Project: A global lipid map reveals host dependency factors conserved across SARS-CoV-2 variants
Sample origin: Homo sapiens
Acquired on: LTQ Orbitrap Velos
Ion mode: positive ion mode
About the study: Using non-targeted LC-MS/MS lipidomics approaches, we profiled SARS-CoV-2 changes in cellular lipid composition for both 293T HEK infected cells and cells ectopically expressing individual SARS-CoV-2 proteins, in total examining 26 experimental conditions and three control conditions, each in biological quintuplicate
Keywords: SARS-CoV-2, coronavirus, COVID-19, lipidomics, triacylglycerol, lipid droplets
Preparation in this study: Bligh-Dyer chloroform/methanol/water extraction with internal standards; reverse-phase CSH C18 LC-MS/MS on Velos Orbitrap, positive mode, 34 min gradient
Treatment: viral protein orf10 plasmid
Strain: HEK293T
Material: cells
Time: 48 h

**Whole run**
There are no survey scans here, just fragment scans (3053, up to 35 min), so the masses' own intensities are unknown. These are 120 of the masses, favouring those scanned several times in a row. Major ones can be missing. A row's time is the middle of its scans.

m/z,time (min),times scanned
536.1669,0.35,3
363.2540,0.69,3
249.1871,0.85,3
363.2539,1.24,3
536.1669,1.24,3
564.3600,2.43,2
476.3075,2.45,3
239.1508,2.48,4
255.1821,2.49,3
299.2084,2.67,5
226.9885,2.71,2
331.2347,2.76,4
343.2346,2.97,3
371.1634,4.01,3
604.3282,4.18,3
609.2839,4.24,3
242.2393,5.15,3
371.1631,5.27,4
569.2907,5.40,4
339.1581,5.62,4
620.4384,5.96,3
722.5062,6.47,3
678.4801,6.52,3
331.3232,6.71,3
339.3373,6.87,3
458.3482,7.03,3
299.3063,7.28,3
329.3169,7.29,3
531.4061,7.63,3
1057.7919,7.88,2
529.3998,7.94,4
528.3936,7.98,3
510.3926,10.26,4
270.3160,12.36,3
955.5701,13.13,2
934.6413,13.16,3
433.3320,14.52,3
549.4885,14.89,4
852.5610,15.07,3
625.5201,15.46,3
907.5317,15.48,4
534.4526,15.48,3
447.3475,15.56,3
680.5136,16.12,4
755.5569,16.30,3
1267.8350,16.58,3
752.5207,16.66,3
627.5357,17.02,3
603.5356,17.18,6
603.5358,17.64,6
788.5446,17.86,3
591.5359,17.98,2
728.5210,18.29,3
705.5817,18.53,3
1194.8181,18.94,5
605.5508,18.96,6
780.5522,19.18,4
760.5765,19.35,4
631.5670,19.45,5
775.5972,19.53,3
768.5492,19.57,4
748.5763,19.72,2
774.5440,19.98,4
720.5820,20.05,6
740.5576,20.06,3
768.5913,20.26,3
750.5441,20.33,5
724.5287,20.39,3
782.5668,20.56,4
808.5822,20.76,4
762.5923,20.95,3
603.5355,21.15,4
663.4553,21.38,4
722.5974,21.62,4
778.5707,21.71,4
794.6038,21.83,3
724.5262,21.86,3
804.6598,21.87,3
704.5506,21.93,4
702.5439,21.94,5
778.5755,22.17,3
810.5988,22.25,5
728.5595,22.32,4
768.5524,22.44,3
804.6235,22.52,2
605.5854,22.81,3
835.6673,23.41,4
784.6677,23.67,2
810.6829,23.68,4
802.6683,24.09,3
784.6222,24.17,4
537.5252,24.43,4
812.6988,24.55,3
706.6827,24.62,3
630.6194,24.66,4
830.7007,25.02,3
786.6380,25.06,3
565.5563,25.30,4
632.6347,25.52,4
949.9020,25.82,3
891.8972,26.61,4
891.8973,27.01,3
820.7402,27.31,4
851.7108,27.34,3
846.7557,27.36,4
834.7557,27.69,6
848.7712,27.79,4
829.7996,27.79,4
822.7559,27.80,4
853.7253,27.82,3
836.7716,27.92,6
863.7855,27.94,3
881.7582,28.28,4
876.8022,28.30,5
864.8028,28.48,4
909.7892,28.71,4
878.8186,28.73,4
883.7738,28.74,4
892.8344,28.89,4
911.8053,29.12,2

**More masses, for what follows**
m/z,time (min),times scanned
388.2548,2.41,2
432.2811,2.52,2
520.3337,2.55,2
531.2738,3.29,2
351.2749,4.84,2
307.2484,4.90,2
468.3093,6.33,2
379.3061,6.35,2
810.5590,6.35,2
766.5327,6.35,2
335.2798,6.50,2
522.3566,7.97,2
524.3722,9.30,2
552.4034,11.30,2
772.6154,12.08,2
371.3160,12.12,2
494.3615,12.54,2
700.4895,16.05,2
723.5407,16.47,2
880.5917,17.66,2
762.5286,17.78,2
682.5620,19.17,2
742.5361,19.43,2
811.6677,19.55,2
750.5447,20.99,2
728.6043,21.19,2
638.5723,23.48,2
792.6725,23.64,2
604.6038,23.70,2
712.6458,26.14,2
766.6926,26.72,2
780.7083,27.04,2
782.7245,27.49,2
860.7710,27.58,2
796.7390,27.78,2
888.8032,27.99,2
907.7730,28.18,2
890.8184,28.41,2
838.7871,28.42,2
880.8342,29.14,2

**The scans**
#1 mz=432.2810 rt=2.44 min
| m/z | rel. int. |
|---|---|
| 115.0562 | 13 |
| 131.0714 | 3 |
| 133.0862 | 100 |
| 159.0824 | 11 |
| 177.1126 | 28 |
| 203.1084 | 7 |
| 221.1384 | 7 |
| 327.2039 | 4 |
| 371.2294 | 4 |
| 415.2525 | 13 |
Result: C18H38O10, seen as [M+NH4]+; assigned to Nonaethylene glycol, OCCOCCOCCOCCOCCOCCOCCOCCOCCO. Confidence 0.90. Class: Organooxygen compounds.
Fragment ions: 221.1384: C10H21O5+ | 177.1126: C8H17O4+ | 133.0862: C6H13O3+
Chance of each structure for C18H38O10 [M+NH4]+: Nonaethylene glycol, OCCOCCOCCOCCOCCOCCOCCOCCOCCO, p=0.90 | not listed, p=0.10

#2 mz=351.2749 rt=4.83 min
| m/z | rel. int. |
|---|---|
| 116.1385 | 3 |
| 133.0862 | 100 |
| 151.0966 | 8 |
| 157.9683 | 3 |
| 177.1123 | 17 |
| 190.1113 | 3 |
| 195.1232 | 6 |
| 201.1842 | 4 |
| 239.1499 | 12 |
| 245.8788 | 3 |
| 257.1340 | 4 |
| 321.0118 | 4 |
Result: [M+H]+ of C18H38O6; best candidate, uncertain: 3,6,9,12,15-Pentaoxatricosan-1-ol, CCCCCCCCOCCOCCOCCOCCOCCO. Confidence 0.70. Class: Organooxygen compounds.
Fragment ions: 239.1499: C10H23O6+ | 195.1232: C8H19O5+ | 177.1123: C8H17O4+ | 151.0966: C6H15O4+ | 133.0862: C6H13O3+
Chance of each structure for C18H38O6 [M+H]+: 3,6,9,12,15-Pentaoxatricosan-1-ol, CCCCCCCCOCCOCCOCCOCCOCCO, p=0.70 | not listed, p=0.30

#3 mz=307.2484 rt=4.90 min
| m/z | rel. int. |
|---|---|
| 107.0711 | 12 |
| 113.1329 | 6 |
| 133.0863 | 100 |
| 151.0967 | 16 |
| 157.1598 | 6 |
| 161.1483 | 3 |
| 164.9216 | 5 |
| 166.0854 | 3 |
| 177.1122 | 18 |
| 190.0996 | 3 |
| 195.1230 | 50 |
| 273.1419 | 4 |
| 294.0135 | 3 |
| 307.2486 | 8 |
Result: [M+H]+ of C16H34O5, probably CCCCCCCCOCCOCCOCCOCCO. Confidence 0.82. Class: Organooxygen compounds.
Fragment ions: 307.2486: C16H35O5+ (precursor) | 195.1230: C8H19O5+ | 177.1122: C8H17O4+ | 157.1598: C10H21O+ | 151.0967: C6H15O4+ | 133.0863: C6H13O3+ | 113.1329: C8H17+ | 107.0711: C4H11O3+
Chance of each structure for C16H34O5 [M+H]+: CCCCCCCCOCCOCCOCCOCCO, p=0.82 | not listed, p=0.18

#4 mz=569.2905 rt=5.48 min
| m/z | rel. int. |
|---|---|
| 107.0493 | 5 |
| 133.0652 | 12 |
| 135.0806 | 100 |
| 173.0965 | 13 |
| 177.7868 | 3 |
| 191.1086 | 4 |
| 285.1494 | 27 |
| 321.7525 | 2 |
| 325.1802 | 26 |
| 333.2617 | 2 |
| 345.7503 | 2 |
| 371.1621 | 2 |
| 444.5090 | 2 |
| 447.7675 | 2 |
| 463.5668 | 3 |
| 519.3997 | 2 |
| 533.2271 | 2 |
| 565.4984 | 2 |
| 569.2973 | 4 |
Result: [M+H]+ of C36H40O6; a weak lead is CC(C)(c1ccc(O)cc1)c1ccc(OCC(O)COc2ccc(C(C)(C)c3ccc(OCC4CO4)cc3)cc2)cc1 or something close to it. Confidence 0.51. Class: Benzene and substituted derivatives.
Fragment ions: 569.2973: C36H41O6+ (precursor) | 325.1802: C21H25O3+ | 285.1494: C18H21O3+ | 173.0965: C12H13O+ | 135.0806: C9H11O+ | 133.0652: C9H9O+ | 107.0493: C7H7O+

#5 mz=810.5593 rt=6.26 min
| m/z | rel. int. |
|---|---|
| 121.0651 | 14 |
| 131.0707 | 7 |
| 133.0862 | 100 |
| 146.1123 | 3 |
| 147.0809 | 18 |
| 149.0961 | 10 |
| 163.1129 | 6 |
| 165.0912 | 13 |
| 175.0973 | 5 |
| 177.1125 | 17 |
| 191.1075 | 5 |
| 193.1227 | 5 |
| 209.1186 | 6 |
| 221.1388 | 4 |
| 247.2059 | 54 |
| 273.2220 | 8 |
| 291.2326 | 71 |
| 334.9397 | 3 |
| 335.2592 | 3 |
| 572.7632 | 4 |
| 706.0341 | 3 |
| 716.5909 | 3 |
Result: [M+NH4]+ of C41H76O14; a weak lead is CCCCCCCCCc1ccc(OCCOCCOCCOCCOCCOCCOCCOCCOCCOCCOCCOCCOCCO)cc1 or something close to it. Confidence 0.52. Class: Phenol ethers.
Fragment ions: 291.2326: C19H31O2+ | 273.2220: C19H29O+ | 247.2059: C17H27O+ | 221.1388: C10H21O5+ | 193.1227: C12H17O2+ | 191.1075: C12H15O2+ | 177.1125: C8H17O4+ | 175.0973: C8H15O4+ | 165.0912: C10H13O2+ | 163.1129: C11H15O+ | 149.0961: C10H13O+ | 147.0809: C10H11O+ | 133.0862: C6H13O3+ | 131.0707: C6H11O3+ | 121.0651: C8H9O+
Chance of each structure for C41H76O14 [M+NH4]+: CCCCCCCCCc1ccc(OCCOCCOCCOCCOCCOCCOCCOCCOCCOCCOCCOCCOCCO)cc1, p=0.38 | CCC(C)CCC(CC)c1ccc(OCCOCCOCCOCCOCCOCCOCCOCCOCCOCCOCCOCCOCCO)cc1, p=0.06 | CCCCCCC(C)(C)c1ccc(OCCOCCOCCOCCOCCOCCOCCOCCOCCOCCOCCOCCOCCO)cc1, p=0.05 | CCCCCC(C)(CC)c1ccc(OCCOCCOCCOCCOCCOCCOCCOCCOCCOCCOCCOCCOCCO)cc1, p=0.04 | not listed, p=0.47

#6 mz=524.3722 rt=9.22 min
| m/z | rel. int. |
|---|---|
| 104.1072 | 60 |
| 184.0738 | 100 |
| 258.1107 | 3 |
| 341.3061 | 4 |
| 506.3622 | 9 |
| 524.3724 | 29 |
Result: Level 3: LPC 18:0 | C26H54NO7P | [M+H]+. The spectrum gives chain length, not branching or attachment site.
Fragment ions: 524.3724: C26H55NO7P+ (precursor) | 506.3622: C26H53NO6P+ (loss of H2O) | 184.0738: C5H15NO4P+ | 104.1072: C5H14NO+

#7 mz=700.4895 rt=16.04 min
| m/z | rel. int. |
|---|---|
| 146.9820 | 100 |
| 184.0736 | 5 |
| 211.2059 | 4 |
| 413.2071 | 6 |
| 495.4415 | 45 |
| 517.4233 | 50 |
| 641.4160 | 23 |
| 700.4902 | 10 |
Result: Tentative: PC 28:0 (C36H72NO8P, [M+Na]+). Sum composition; the individual chains are not resolved. Belongs to phosphatidylcholine.
Fragment ions: 700.4902: C36H72NNaO8P+ (precursor) | 517.4233: C31H58NaO4+ | 495.4415: C31H59O4+ | 413.2071: C19H35NaO6P+ | 211.2059: C14H27O+ | 146.9820: C2H5NaO4P+

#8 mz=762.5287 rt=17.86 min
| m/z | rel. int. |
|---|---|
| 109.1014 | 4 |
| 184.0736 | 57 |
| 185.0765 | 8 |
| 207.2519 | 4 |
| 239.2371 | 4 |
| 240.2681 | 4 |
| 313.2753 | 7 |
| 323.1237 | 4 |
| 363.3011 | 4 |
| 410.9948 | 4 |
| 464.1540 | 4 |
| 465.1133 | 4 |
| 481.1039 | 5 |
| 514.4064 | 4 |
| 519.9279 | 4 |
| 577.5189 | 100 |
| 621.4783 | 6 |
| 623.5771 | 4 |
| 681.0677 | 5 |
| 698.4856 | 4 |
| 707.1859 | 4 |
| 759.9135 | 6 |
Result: Fragments are those of a phosphatidylserine. Mass fits PS 34:1, C40H76NO10P, as [M+H]+. Only the total of carbons and double bonds is known.
Fragment ions: 577.5189: C37H69O4+ | 313.2753: C19H37O3+ | 240.2681: C16H34N+

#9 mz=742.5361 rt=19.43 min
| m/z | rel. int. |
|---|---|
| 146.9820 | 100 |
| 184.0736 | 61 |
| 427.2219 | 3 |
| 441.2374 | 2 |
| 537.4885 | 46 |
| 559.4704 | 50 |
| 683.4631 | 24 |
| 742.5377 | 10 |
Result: Likely the lipid PC 31:0 (C39H78NO8P, [M+Na]+). Confidence 0.82.
Fragment ions: 742.5377: C39H78NNaO8P+ (precursor) | 683.4631: C36H69NaO8P+ (loss of C3H9N) | 559.4704: C34H64NaO4+ | 537.4885: C34H65O4+ | 146.9820: C2H5NaO4P+

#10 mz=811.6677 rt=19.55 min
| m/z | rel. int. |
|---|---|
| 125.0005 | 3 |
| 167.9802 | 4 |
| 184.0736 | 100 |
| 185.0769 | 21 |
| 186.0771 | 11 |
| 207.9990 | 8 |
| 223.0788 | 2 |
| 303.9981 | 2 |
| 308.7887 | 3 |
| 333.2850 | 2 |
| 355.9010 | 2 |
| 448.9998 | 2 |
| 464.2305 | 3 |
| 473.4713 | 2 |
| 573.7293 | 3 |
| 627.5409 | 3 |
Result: Fragments are those of a sphingomyelin. Mass fits SM 42:3;O2, C47H91N2O6P, as [M+H]+. Sum composition; the individual chains are not resolved.
Fragment ions: 184.0736: C5H15NO4P+

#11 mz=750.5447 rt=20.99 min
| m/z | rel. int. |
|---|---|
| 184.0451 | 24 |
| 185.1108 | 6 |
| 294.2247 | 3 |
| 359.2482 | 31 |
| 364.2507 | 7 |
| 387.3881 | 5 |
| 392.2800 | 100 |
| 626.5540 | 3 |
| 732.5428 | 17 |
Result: Tentatively the lipid PE 38:4 (C43H78NO8P, [M+H-H2O]+). This scan alone may not settle the call. Confidence 0.69.
Fragment ions: 392.2800: C23H38NO4+

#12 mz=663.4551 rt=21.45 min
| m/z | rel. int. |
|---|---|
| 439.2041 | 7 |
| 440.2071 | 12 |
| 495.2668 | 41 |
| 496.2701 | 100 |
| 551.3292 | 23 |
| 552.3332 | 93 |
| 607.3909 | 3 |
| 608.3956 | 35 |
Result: [M+H]+ of C42H63O4P, probably Tris(2,4-di-tert-butylphenyl)phosphate, CC(C)(C)c1ccc(OP(=O)(Oc2ccc(C(C)(C)C)cc2C(C)(C)C)Oc2ccc(C(C)(C)C)cc2C(C)(C)C)c(C(C)(C)C)c1.

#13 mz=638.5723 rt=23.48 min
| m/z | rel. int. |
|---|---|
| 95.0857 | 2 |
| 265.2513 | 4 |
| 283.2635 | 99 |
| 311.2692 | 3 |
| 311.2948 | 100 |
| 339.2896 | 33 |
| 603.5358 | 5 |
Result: Lipid: DG 18:1_18:1 (C39H72O5, [M+NH4]+). Double-bond positions are not determined.
Fragment ions: 603.5358: C39H71O4+ (loss of H2O + NH3) | 339.2896: C21H39O3+ | 311.2948: C20H39O2+ | 283.2635: C18H35O2+

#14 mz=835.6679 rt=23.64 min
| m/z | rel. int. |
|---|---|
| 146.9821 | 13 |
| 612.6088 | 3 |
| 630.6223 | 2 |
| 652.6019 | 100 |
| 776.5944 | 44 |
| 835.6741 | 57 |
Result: [M+Na]+ of SM 42:2;O2, C47H93N2O6P. Confidence 0.95.
Fragment ions: 835.6741: C47H93N2NaO6P+ (precursor) | 776.5944: C44H84NNaO6P+ (loss of C3H9N) | 146.9821: C2H5NaO4P+

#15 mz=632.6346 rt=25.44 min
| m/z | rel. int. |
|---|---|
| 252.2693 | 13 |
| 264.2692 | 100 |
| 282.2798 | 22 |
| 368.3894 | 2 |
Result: Cer 18:1;O2/24:0, C42H83NO3, [M+H-H2O]+; ceramide by its class-specific fragments.
Fragment ions: 282.2798: C18H36NO+ | 264.2692: C18H34N+ | 252.2693: C17H34N+

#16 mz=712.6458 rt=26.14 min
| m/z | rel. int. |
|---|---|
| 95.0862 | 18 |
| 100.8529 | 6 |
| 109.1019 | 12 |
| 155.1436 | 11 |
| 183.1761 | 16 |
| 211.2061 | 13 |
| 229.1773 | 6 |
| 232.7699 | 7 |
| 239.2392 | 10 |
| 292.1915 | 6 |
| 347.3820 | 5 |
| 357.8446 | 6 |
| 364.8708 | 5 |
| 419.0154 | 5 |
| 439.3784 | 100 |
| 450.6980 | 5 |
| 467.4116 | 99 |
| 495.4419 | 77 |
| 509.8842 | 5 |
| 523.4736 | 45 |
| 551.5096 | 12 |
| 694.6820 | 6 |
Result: [M+NH4]+ of TG 40:0, C43H82O6 (rule-based lipid annotation). Sum composition; the individual chains are not resolved.
Fragment ions: 523.4736: C33H63O4+ | 495.4419: C31H59O4+ | 467.4116: C29H55O4+ | 439.3784: C27H51O4+ | 292.1915: C17H26NO3+ | 211.2061: C14H27O+ | 155.1436: C10H19O+ | 109.1019: C8H13+ | 95.0862: C7H11+

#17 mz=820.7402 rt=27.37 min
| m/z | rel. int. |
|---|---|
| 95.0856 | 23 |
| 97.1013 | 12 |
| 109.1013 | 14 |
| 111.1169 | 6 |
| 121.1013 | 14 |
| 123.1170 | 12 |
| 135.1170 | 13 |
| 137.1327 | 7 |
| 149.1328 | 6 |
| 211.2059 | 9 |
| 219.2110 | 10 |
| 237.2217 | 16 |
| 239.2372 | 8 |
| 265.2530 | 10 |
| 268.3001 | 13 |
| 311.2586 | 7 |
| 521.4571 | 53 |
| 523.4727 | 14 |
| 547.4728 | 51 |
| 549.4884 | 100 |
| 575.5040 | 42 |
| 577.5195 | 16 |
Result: Level 3: TG 48:2 | C51H94O6 | [M+NH4]+.
Fragment ions: 577.5195: C37H69O4+ | 575.5040: C37H67O4+ | 549.4884: C35H65O4+ | 547.4728: C35H63O4+ | 523.4727: C33H63O4+ | 521.4571: C33H61O4+ | 311.2586: C19H35O3+ | 268.3001: C18H38N+ | 265.2530: C18H33O+ | 239.2372: C16H31O+ | 237.2217: C16H29O+ | 219.2110: C16H27+ | 211.2059: C14H27O+ | 149.1328: C11H17+ | 137.1327: C10H17+ | 135.1170: C10H15+ | 123.1170: C9H15+ | 121.1013: C9H13+ | 111.1169: C8H15+ | 109.1013: C8H13+ | 97.1013: C7H13+ | 95.0856: C7H11+

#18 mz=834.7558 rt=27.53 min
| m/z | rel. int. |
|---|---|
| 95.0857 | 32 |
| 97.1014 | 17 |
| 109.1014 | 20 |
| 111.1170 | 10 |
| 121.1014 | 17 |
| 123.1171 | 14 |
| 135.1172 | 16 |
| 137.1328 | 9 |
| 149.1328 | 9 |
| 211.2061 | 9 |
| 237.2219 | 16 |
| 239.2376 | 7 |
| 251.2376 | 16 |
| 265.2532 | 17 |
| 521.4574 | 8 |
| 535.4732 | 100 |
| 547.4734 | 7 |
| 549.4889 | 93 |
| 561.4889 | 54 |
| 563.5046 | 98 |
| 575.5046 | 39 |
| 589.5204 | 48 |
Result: triacylglycerol; TG 49:2; C52H96O6; [M+NH4]+.
Fragment ions: 589.5204: C38H69O4+ | 575.5046: C37H67O4+ | 563.5046: C36H67O4+ | 561.4889: C36H65O4+ | 549.4889: C35H65O4+ | 547.4734: C35H63O4+ | 535.4732: C34H63O4+ | 521.4574: C33H61O4+ | 265.2532: C18H33O+ | 251.2376: C17H31O+ | 239.2376: C16H31O+ | 237.2219: C16H29O+ | 211.2061: C14H27O+ | 149.1328: C11H17+ | 137.1328: C10H17+ | 135.1172: C10H15+ | 123.1171: C9H15+ | 121.1014: C9H13+ | 111.1170: C8H15+ | 109.1014: C8H13+ | 97.1014: C7H13+ | 95.0857: C7H11+

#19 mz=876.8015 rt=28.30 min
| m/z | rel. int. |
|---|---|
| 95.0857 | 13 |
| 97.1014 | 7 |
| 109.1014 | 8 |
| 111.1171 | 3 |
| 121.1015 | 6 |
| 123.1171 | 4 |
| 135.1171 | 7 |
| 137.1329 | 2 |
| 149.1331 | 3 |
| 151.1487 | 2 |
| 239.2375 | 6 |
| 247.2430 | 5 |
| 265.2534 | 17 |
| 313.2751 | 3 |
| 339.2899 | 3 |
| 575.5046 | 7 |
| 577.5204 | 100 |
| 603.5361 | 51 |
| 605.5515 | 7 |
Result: Level 3: TG 52:2 | C55H102O6 | [M+NH4]+. Sum composition; the individual chains are not resolved.
Fragment ions: 605.5515: C39H73O4+ | 603.5361: C39H71O4+ | 577.5204: C37H69O4+ | 575.5046: C37H67O4+ | 265.2534: C18H33O+ | 247.2430: C18H31+ | 239.2375: C16H31O+ | 135.1171: C10H15+ | 123.1171: C9H15+ | 121.1015: C9H13+ | 109.1014: C8H13+ | 97.1014: C7H13+ | 95.0857: C7H11+

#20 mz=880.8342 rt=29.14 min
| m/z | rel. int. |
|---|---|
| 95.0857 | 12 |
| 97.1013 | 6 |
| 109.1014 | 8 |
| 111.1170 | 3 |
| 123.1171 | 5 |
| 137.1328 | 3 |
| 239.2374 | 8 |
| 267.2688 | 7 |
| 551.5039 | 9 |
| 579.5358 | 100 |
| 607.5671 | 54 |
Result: Lipid: TG 52:0 (C55H106O6, [M+NH4]+). Sum composition; the individual chains are not resolved.
Fragment ions: 607.5671: C39H75O4+ | 579.5358: C37H71O4+ | 551.5039: C35H67O4+ | 267.2688: C18H35O+ | 239.2374: C16H31O+ | 123.1171: C9H15+ | 109.1014: C8H13+ | 97.1013: C7H13+ | 95.0857: C7H11+

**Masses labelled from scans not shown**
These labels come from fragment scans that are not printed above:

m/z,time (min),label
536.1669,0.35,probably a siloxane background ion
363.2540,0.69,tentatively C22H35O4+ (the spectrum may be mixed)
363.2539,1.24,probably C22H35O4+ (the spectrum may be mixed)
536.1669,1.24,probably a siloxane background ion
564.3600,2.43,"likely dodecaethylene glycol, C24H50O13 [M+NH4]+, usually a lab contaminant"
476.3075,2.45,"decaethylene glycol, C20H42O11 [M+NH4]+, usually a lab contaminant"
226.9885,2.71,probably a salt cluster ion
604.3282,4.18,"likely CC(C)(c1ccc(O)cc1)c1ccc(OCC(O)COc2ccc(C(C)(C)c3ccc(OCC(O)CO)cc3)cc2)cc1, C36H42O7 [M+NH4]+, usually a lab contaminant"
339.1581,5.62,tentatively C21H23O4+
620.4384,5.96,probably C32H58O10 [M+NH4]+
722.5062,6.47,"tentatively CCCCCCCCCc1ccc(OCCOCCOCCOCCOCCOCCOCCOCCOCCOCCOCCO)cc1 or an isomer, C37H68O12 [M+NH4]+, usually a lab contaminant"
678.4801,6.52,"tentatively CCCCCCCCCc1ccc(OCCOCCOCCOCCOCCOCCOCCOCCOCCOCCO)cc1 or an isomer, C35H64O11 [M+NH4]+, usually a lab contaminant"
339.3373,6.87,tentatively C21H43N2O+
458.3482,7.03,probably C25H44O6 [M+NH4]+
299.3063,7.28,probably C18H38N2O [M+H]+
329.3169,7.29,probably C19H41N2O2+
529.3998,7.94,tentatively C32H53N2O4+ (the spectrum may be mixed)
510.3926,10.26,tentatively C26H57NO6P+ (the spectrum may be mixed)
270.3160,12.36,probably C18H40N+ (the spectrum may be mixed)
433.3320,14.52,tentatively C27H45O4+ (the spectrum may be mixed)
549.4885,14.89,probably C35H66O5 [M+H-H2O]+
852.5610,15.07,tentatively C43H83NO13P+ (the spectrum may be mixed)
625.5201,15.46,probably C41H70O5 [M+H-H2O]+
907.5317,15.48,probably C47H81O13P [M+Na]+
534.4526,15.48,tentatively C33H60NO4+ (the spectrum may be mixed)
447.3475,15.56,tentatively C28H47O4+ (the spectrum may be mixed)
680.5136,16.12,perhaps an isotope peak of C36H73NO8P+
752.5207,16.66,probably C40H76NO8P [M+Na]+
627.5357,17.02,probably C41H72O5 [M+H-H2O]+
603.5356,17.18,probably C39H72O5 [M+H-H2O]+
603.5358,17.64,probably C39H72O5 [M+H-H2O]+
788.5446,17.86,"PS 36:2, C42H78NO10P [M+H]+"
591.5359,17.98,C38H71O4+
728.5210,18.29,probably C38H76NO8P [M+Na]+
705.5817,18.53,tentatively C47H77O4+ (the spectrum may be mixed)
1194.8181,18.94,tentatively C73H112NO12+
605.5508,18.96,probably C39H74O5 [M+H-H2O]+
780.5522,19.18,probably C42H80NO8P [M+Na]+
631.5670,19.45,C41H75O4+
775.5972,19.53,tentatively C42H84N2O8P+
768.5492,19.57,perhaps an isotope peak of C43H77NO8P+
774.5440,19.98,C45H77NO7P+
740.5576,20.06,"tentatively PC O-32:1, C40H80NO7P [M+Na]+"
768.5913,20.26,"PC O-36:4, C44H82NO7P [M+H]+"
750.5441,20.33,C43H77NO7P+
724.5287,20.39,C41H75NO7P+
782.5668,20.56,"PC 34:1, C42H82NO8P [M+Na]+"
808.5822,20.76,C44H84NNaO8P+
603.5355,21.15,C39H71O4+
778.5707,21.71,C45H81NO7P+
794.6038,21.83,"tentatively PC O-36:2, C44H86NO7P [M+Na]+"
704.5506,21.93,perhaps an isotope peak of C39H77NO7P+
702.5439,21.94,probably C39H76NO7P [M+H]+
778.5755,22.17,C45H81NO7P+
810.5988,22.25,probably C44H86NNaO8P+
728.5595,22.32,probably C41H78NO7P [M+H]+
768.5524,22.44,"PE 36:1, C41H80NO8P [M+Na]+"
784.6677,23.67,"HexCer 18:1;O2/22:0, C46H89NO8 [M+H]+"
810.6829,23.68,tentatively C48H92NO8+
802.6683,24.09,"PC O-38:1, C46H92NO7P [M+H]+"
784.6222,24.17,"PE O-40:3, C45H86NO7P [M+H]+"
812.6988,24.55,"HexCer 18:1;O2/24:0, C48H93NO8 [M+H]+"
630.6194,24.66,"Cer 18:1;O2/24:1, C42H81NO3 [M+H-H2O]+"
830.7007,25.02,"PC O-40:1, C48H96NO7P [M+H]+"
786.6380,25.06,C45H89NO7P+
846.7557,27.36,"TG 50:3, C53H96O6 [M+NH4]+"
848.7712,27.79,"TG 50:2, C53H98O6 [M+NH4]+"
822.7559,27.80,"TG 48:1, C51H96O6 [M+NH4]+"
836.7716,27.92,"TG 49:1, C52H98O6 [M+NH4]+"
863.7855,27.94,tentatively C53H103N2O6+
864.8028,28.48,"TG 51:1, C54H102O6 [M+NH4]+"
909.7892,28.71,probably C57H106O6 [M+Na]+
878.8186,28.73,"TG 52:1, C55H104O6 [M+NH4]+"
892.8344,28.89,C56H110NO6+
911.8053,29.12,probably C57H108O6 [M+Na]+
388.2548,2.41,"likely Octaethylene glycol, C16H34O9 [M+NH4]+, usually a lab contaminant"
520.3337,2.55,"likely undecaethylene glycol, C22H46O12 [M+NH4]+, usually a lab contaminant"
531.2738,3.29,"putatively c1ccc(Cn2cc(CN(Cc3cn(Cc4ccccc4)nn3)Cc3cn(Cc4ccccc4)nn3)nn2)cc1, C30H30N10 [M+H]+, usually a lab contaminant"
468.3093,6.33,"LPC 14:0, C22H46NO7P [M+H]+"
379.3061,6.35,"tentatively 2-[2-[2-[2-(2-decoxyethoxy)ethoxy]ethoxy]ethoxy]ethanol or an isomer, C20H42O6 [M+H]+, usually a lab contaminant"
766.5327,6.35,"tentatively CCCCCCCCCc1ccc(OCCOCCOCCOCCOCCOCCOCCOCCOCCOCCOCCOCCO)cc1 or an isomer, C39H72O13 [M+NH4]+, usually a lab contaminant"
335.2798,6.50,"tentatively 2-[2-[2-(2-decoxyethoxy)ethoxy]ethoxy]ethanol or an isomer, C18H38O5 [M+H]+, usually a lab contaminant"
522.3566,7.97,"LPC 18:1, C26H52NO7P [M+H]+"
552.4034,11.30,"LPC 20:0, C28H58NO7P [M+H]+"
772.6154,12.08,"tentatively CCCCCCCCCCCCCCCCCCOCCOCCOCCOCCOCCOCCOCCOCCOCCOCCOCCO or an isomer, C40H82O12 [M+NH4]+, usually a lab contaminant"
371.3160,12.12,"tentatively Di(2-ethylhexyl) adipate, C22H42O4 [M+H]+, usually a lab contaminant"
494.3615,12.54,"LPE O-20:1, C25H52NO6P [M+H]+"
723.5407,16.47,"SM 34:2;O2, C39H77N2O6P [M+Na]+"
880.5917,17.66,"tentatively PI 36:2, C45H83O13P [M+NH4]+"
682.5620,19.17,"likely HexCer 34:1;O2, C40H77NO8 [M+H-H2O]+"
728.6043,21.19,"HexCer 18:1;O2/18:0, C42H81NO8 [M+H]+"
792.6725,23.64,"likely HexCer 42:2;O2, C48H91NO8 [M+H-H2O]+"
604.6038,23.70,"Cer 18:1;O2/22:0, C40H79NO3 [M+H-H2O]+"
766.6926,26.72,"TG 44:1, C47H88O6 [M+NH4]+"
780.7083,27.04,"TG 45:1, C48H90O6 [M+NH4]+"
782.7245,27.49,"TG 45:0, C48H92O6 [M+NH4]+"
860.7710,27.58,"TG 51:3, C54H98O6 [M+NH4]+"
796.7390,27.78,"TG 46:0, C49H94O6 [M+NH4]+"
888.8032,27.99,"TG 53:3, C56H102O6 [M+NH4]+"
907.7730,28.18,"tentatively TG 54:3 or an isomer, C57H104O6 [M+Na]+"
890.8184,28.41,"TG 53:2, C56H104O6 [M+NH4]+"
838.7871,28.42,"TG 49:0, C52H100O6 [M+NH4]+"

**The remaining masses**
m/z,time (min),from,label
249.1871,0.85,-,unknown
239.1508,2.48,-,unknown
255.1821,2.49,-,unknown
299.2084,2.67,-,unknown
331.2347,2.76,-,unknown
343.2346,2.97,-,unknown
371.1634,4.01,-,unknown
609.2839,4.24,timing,"probably [M+Na]+ of the molecule that gives 604.3282 (C36H42O7), usually a lab contaminant"
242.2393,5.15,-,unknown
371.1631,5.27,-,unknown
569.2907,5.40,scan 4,"tentatively CC(C)(c1ccc(O)cc1)c1ccc(OCC(O)COc2ccc(C(C)(C)c3ccc(OCC4CO4)cc3)cc2)cc1 or an isomer, C36H40O6 [M+H]+, usually a lab contaminant"
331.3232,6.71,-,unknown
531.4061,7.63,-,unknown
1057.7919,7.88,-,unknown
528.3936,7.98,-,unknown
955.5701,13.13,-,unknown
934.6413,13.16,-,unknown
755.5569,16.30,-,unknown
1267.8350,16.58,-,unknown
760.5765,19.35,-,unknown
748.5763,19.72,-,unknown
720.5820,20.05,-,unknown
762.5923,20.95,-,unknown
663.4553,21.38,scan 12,"likely Tris(2,4-di-tert-butylphenyl)phosphate, C42H63O4P [M+H]+, usually a lab contaminant"
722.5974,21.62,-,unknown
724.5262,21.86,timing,probably [M+Na]+ of the molecule that gives 702.5439 (C39H76NO7P)
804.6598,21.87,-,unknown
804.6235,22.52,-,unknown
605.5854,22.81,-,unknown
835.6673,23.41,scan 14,"SM 42:2;O2, C47H93N2O6P [M+Na]+"
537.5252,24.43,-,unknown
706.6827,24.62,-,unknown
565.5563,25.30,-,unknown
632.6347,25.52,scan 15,"Cer 18:1;O2/24:0, C42H83NO3 [M+H-H2O]+"
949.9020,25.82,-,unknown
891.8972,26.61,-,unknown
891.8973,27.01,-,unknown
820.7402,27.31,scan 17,"TG 48:2, C51H94O6 [M+NH4]+"
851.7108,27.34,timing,probably [M+Na]+ of the molecule that gives 846.7557 (TG 50:3)
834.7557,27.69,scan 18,"TG 49:2, C52H96O6 [M+NH4]+"
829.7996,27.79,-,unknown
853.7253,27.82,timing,probably [M+Na]+ of the molecule that gives 848.7712 (TG 50:2)
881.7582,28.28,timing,probably [M+Na]+ of the molecule that gives 876.8022 (TG 52:2)
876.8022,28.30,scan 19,"TG 52:2, C55H102O6 [M+NH4]+"
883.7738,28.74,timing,probably [M+Na]+ of the molecule that gives 878.8186 (TG 52:1)
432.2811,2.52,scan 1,"Nonaethylene glycol, C18H38O10 [M+NH4]+, usually a lab contaminant"
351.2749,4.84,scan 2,"tentatively 3,6,9,12,15-Pentaoxatricosan-1-ol, C18H38O6 [M+H]+, usually a lab contaminant"
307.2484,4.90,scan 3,"likely CCCCCCCCOCCOCCOCCOCCO, C16H34O5 [M+H]+, usually a lab contaminant"
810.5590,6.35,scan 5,"tentatively CCCCCCCCCc1ccc(OCCOCCOCCOCCOCCOCCOCCOCCOCCOCCOCCOCCOCCO)cc1 or an isomer, C41H76O14 [M+NH4]+, usually a lab contaminant"
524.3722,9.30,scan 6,"LPC 18:0, C26H54NO7P [M+H]+"
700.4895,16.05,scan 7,"tentatively PC 28:0 or an isomer, C36H72NO8P [M+Na]+"
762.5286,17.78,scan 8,"PS 34:1, C40H76NO10P [M+H]+"
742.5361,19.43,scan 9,"likely PC 31:0, C39H78NO8P [M+Na]+"
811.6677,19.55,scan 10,"SM 42:3;O2, C47H91N2O6P [M+H]+"
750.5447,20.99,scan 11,"tentatively PE 38:4, C43H78NO8P [M+H-H2O]+"
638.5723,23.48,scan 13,"DG 18:1_18:1, C39H72O5 [M+NH4]+"
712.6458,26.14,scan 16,"TG 40:0, C43H82O6 [M+NH4]+"
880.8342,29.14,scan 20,"TG 52:0, C55H106O6 [M+NH4]+"

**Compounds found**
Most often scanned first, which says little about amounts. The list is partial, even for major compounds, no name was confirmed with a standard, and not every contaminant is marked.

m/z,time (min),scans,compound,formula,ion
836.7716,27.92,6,TG 49:1,C52H98O6,[M+NH4]+
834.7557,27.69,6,TG 49:2,C52H96O6,[M+NH4]+
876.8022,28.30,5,TG 52:2,C55H102O6,[M+NH4]+
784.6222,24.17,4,PE O-40:3,C45H86NO7P,[M+H]+
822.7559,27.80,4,TG 48:1,C51H96O6,[M+NH4]+
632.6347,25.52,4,Cer 18:1;O2/24:0,C42H83NO3,[M+H-H2O]+
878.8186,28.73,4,TG 52:1,C55H104O6,[M+NH4]+
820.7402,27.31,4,TG 48:2,C51H94O6,[M+NH4]+
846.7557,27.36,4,TG 50:3,C53H96O6,[M+NH4]+
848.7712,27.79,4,TG 50:2,C53H98O6,[M+NH4]+
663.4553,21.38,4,"likely Tris(2,4-di-tert-butylphenyl)phosphate, usually a lab contaminant",C42H63O4P,[M+H]+
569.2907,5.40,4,"tentatively CC(C)(c1ccc(O)cc1)c1ccc(OCC(O)COc2ccc(C(C)(C)c3ccc(OCC4CO4)cc3)cc2)cc1 or an isomer, usually a lab contaminant",C36H40O6,[M+H]+
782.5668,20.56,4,PC 34:1,C42H82NO8P,[M+Na]+
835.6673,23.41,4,SM 42:2;O2,C47H93N2O6P,[M+Na]+
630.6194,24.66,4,Cer 18:1;O2/24:1,C42H81NO3,[M+H-H2O]+
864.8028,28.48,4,TG 51:1,C54H102O6,[M+NH4]+
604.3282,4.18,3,"likely CC(C)(c1ccc(O)cc1)c1ccc(OCC(O)COc2ccc(C(C)(C)c3ccc(OCC(O)CO)cc3)cc2)cc1, usually a lab contaminant",C36H42O7,[M+NH4]+
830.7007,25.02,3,PC O-40:1,C48H96NO7P,[M+H]+
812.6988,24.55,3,HexCer 18:1;O2/24:0,C48H93NO8,[M+H]+
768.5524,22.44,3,PE 36:1,C41H80NO8P,[M+Na]+
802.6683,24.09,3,PC O-38:1,C46H92NO7P,[M+H]+
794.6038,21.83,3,tentatively PC O-36:2,C44H86NO7P,[M+Na]+
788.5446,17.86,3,PS 36:2,C42H78NO10P,[M+H]+
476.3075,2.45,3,"decaethylene glycol, usually a lab contaminant",C20H42O11,[M+NH4]+
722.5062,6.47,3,"tentatively CCCCCCCCCc1ccc(OCCOCCOCCOCCOCCOCCOCCOCCOCCOCCOCCO)cc1 or an isomer, usually a lab contaminant",C37H68O12,[M+NH4]+
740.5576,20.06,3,tentatively PC O-32:1,C40H80NO7P,[M+Na]+
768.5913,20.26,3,PC O-36:4,C44H82NO7P,[M+H]+
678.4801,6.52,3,"tentatively CCCCCCCCCc1ccc(OCCOCCOCCOCCOCCOCCOCCOCCOCCOCCO)cc1 or an isomer, usually a lab contaminant",C35H64O11,[M+NH4]+
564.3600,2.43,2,"likely dodecaethylene glycol, usually a lab contaminant",C24H50O13,[M+NH4]+
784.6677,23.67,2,HexCer 18:1;O2/22:0,C46H89NO8,[M+H]+
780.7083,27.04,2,TG 45:1,C48H90O6,[M+NH4]+
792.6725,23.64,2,likely HexCer 42:2;O2,C48H91NO8,[M+H-H2O]+
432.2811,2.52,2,"Nonaethylene glycol, usually a lab contaminant",C18H38O10,[M+NH4]+
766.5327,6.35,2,"tentatively CCCCCCCCCc1ccc(OCCOCCOCCOCCOCCOCCOCCOCCOCCOCCOCCOCCO)cc1 or an isomer, usually a lab contaminant",C39H72O13,[M+NH4]+
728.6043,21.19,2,HexCer 18:1;O2/18:0,C42H81NO8,[M+H]+
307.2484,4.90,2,"likely CCCCCCCCOCCOCCOCCOCCO, usually a lab contaminant",C16H34O5,[M+H]+
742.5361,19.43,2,likely PC 31:0,C39H78NO8P,[M+Na]+
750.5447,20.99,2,tentatively PE 38:4,C43H78NO8P,[M+H-H2O]+
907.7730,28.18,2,tentatively TG 54:3 or an isomer,C57H104O6,[M+Na]+
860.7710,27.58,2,TG 51:3,C54H98O6,[M+NH4]+
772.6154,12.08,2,"tentatively CCCCCCCCCCCCCCCCCCOCCOCCOCCOCCOCCOCCOCCOCCOCCOCCOCCO or an isomer, usually a lab contaminant",C40H82O12,[M+NH4]+
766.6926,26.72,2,TG 44:1,C47H88O6,[M+NH4]+
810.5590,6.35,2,"tentatively CCCCCCCCCc1ccc(OCCOCCOCCOCCOCCOCCOCCOCCOCCOCCOCCOCCOCCO)cc1 or an isomer, usually a lab contaminant",C41H76O14,[M+NH4]+
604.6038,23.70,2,Cer 18:1;O2/22:0,C40H79NO3,[M+H-H2O]+
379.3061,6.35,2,"tentatively 2-[2-[2-[2-(2-decoxyethoxy)ethoxy]ethoxy]ethoxy]ethanol or an isomer, usually a lab contaminant",C20H42O6,[M+H]+
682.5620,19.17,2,likely HexCer 34:1;O2,C40H77NO8,[M+H-H2O]+
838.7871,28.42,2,TG 49:0,C52H100O6,[M+NH4]+
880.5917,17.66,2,tentatively PI 36:2,C45H83O13P,[M+NH4]+
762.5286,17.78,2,PS 34:1,C40H76NO10P,[M+H]+
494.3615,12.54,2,LPE O-20:1,C25H52NO6P,[M+H]+
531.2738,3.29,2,"putatively c1ccc(Cn2cc(CN(Cc3cn(Cc4ccccc4)nn3)Cc3cn(Cc4ccccc4)nn3)nn2)cc1, usually a lab contaminant",C30H30N10,[M+H]+
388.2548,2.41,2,"likely Octaethylene glycol, usually a lab contaminant",C16H34O9,[M+NH4]+
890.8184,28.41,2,TG 53:2,C56H104O6,[M+NH4]+
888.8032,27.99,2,TG 53:3,C56H102O6,[M+NH4]+
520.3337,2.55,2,"likely undecaethylene glycol, usually a lab contaminant",C22H46O12,[M+NH4]+
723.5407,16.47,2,SM 34:2;O2,C39H77N2O6P,[M+Na]+
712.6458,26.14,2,TG 40:0,C43H82O6,[M+NH4]+
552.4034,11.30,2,LPC 20:0,C28H58NO7P,[M+H]+
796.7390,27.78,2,TG 46:0,C49H94O6,[M+NH4]+
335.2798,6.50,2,"tentatively 2-[2-[2-(2-decoxyethoxy)ethoxy]ethoxy]ethanol or an isomer, usually a lab contaminant",C18H38O5,[M+H]+
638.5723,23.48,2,DG 18:1_18:1,C39H72O5,[M+NH4]+
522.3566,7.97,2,LPC 18:1,C26H52NO7P,[M+H]+
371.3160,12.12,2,"tentatively Di(2-ethylhexyl) adipate, usually a lab contaminant",C22H42O4,[M+H]+
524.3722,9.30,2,LPC 18:0,C26H54NO7P,[M+H]+
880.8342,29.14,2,TG 52:0,C55H106O6,[M+NH4]+
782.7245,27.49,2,TG 45:0,C48H92O6,[M+NH4]+
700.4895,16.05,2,tentatively PC 28:0 or an isomer,C36H72NO8P,[M+Na]+
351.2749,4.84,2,"tentatively 3,6,9,12,15-Pentaoxatricosan-1-ol, usually a lab contaminant",C18H38O6,[M+H]+
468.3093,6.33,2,LPC 14:0,C22H46NO7P,[M+H]+
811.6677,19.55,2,SM 42:3;O2,C47H91N2O6P,[M+H]+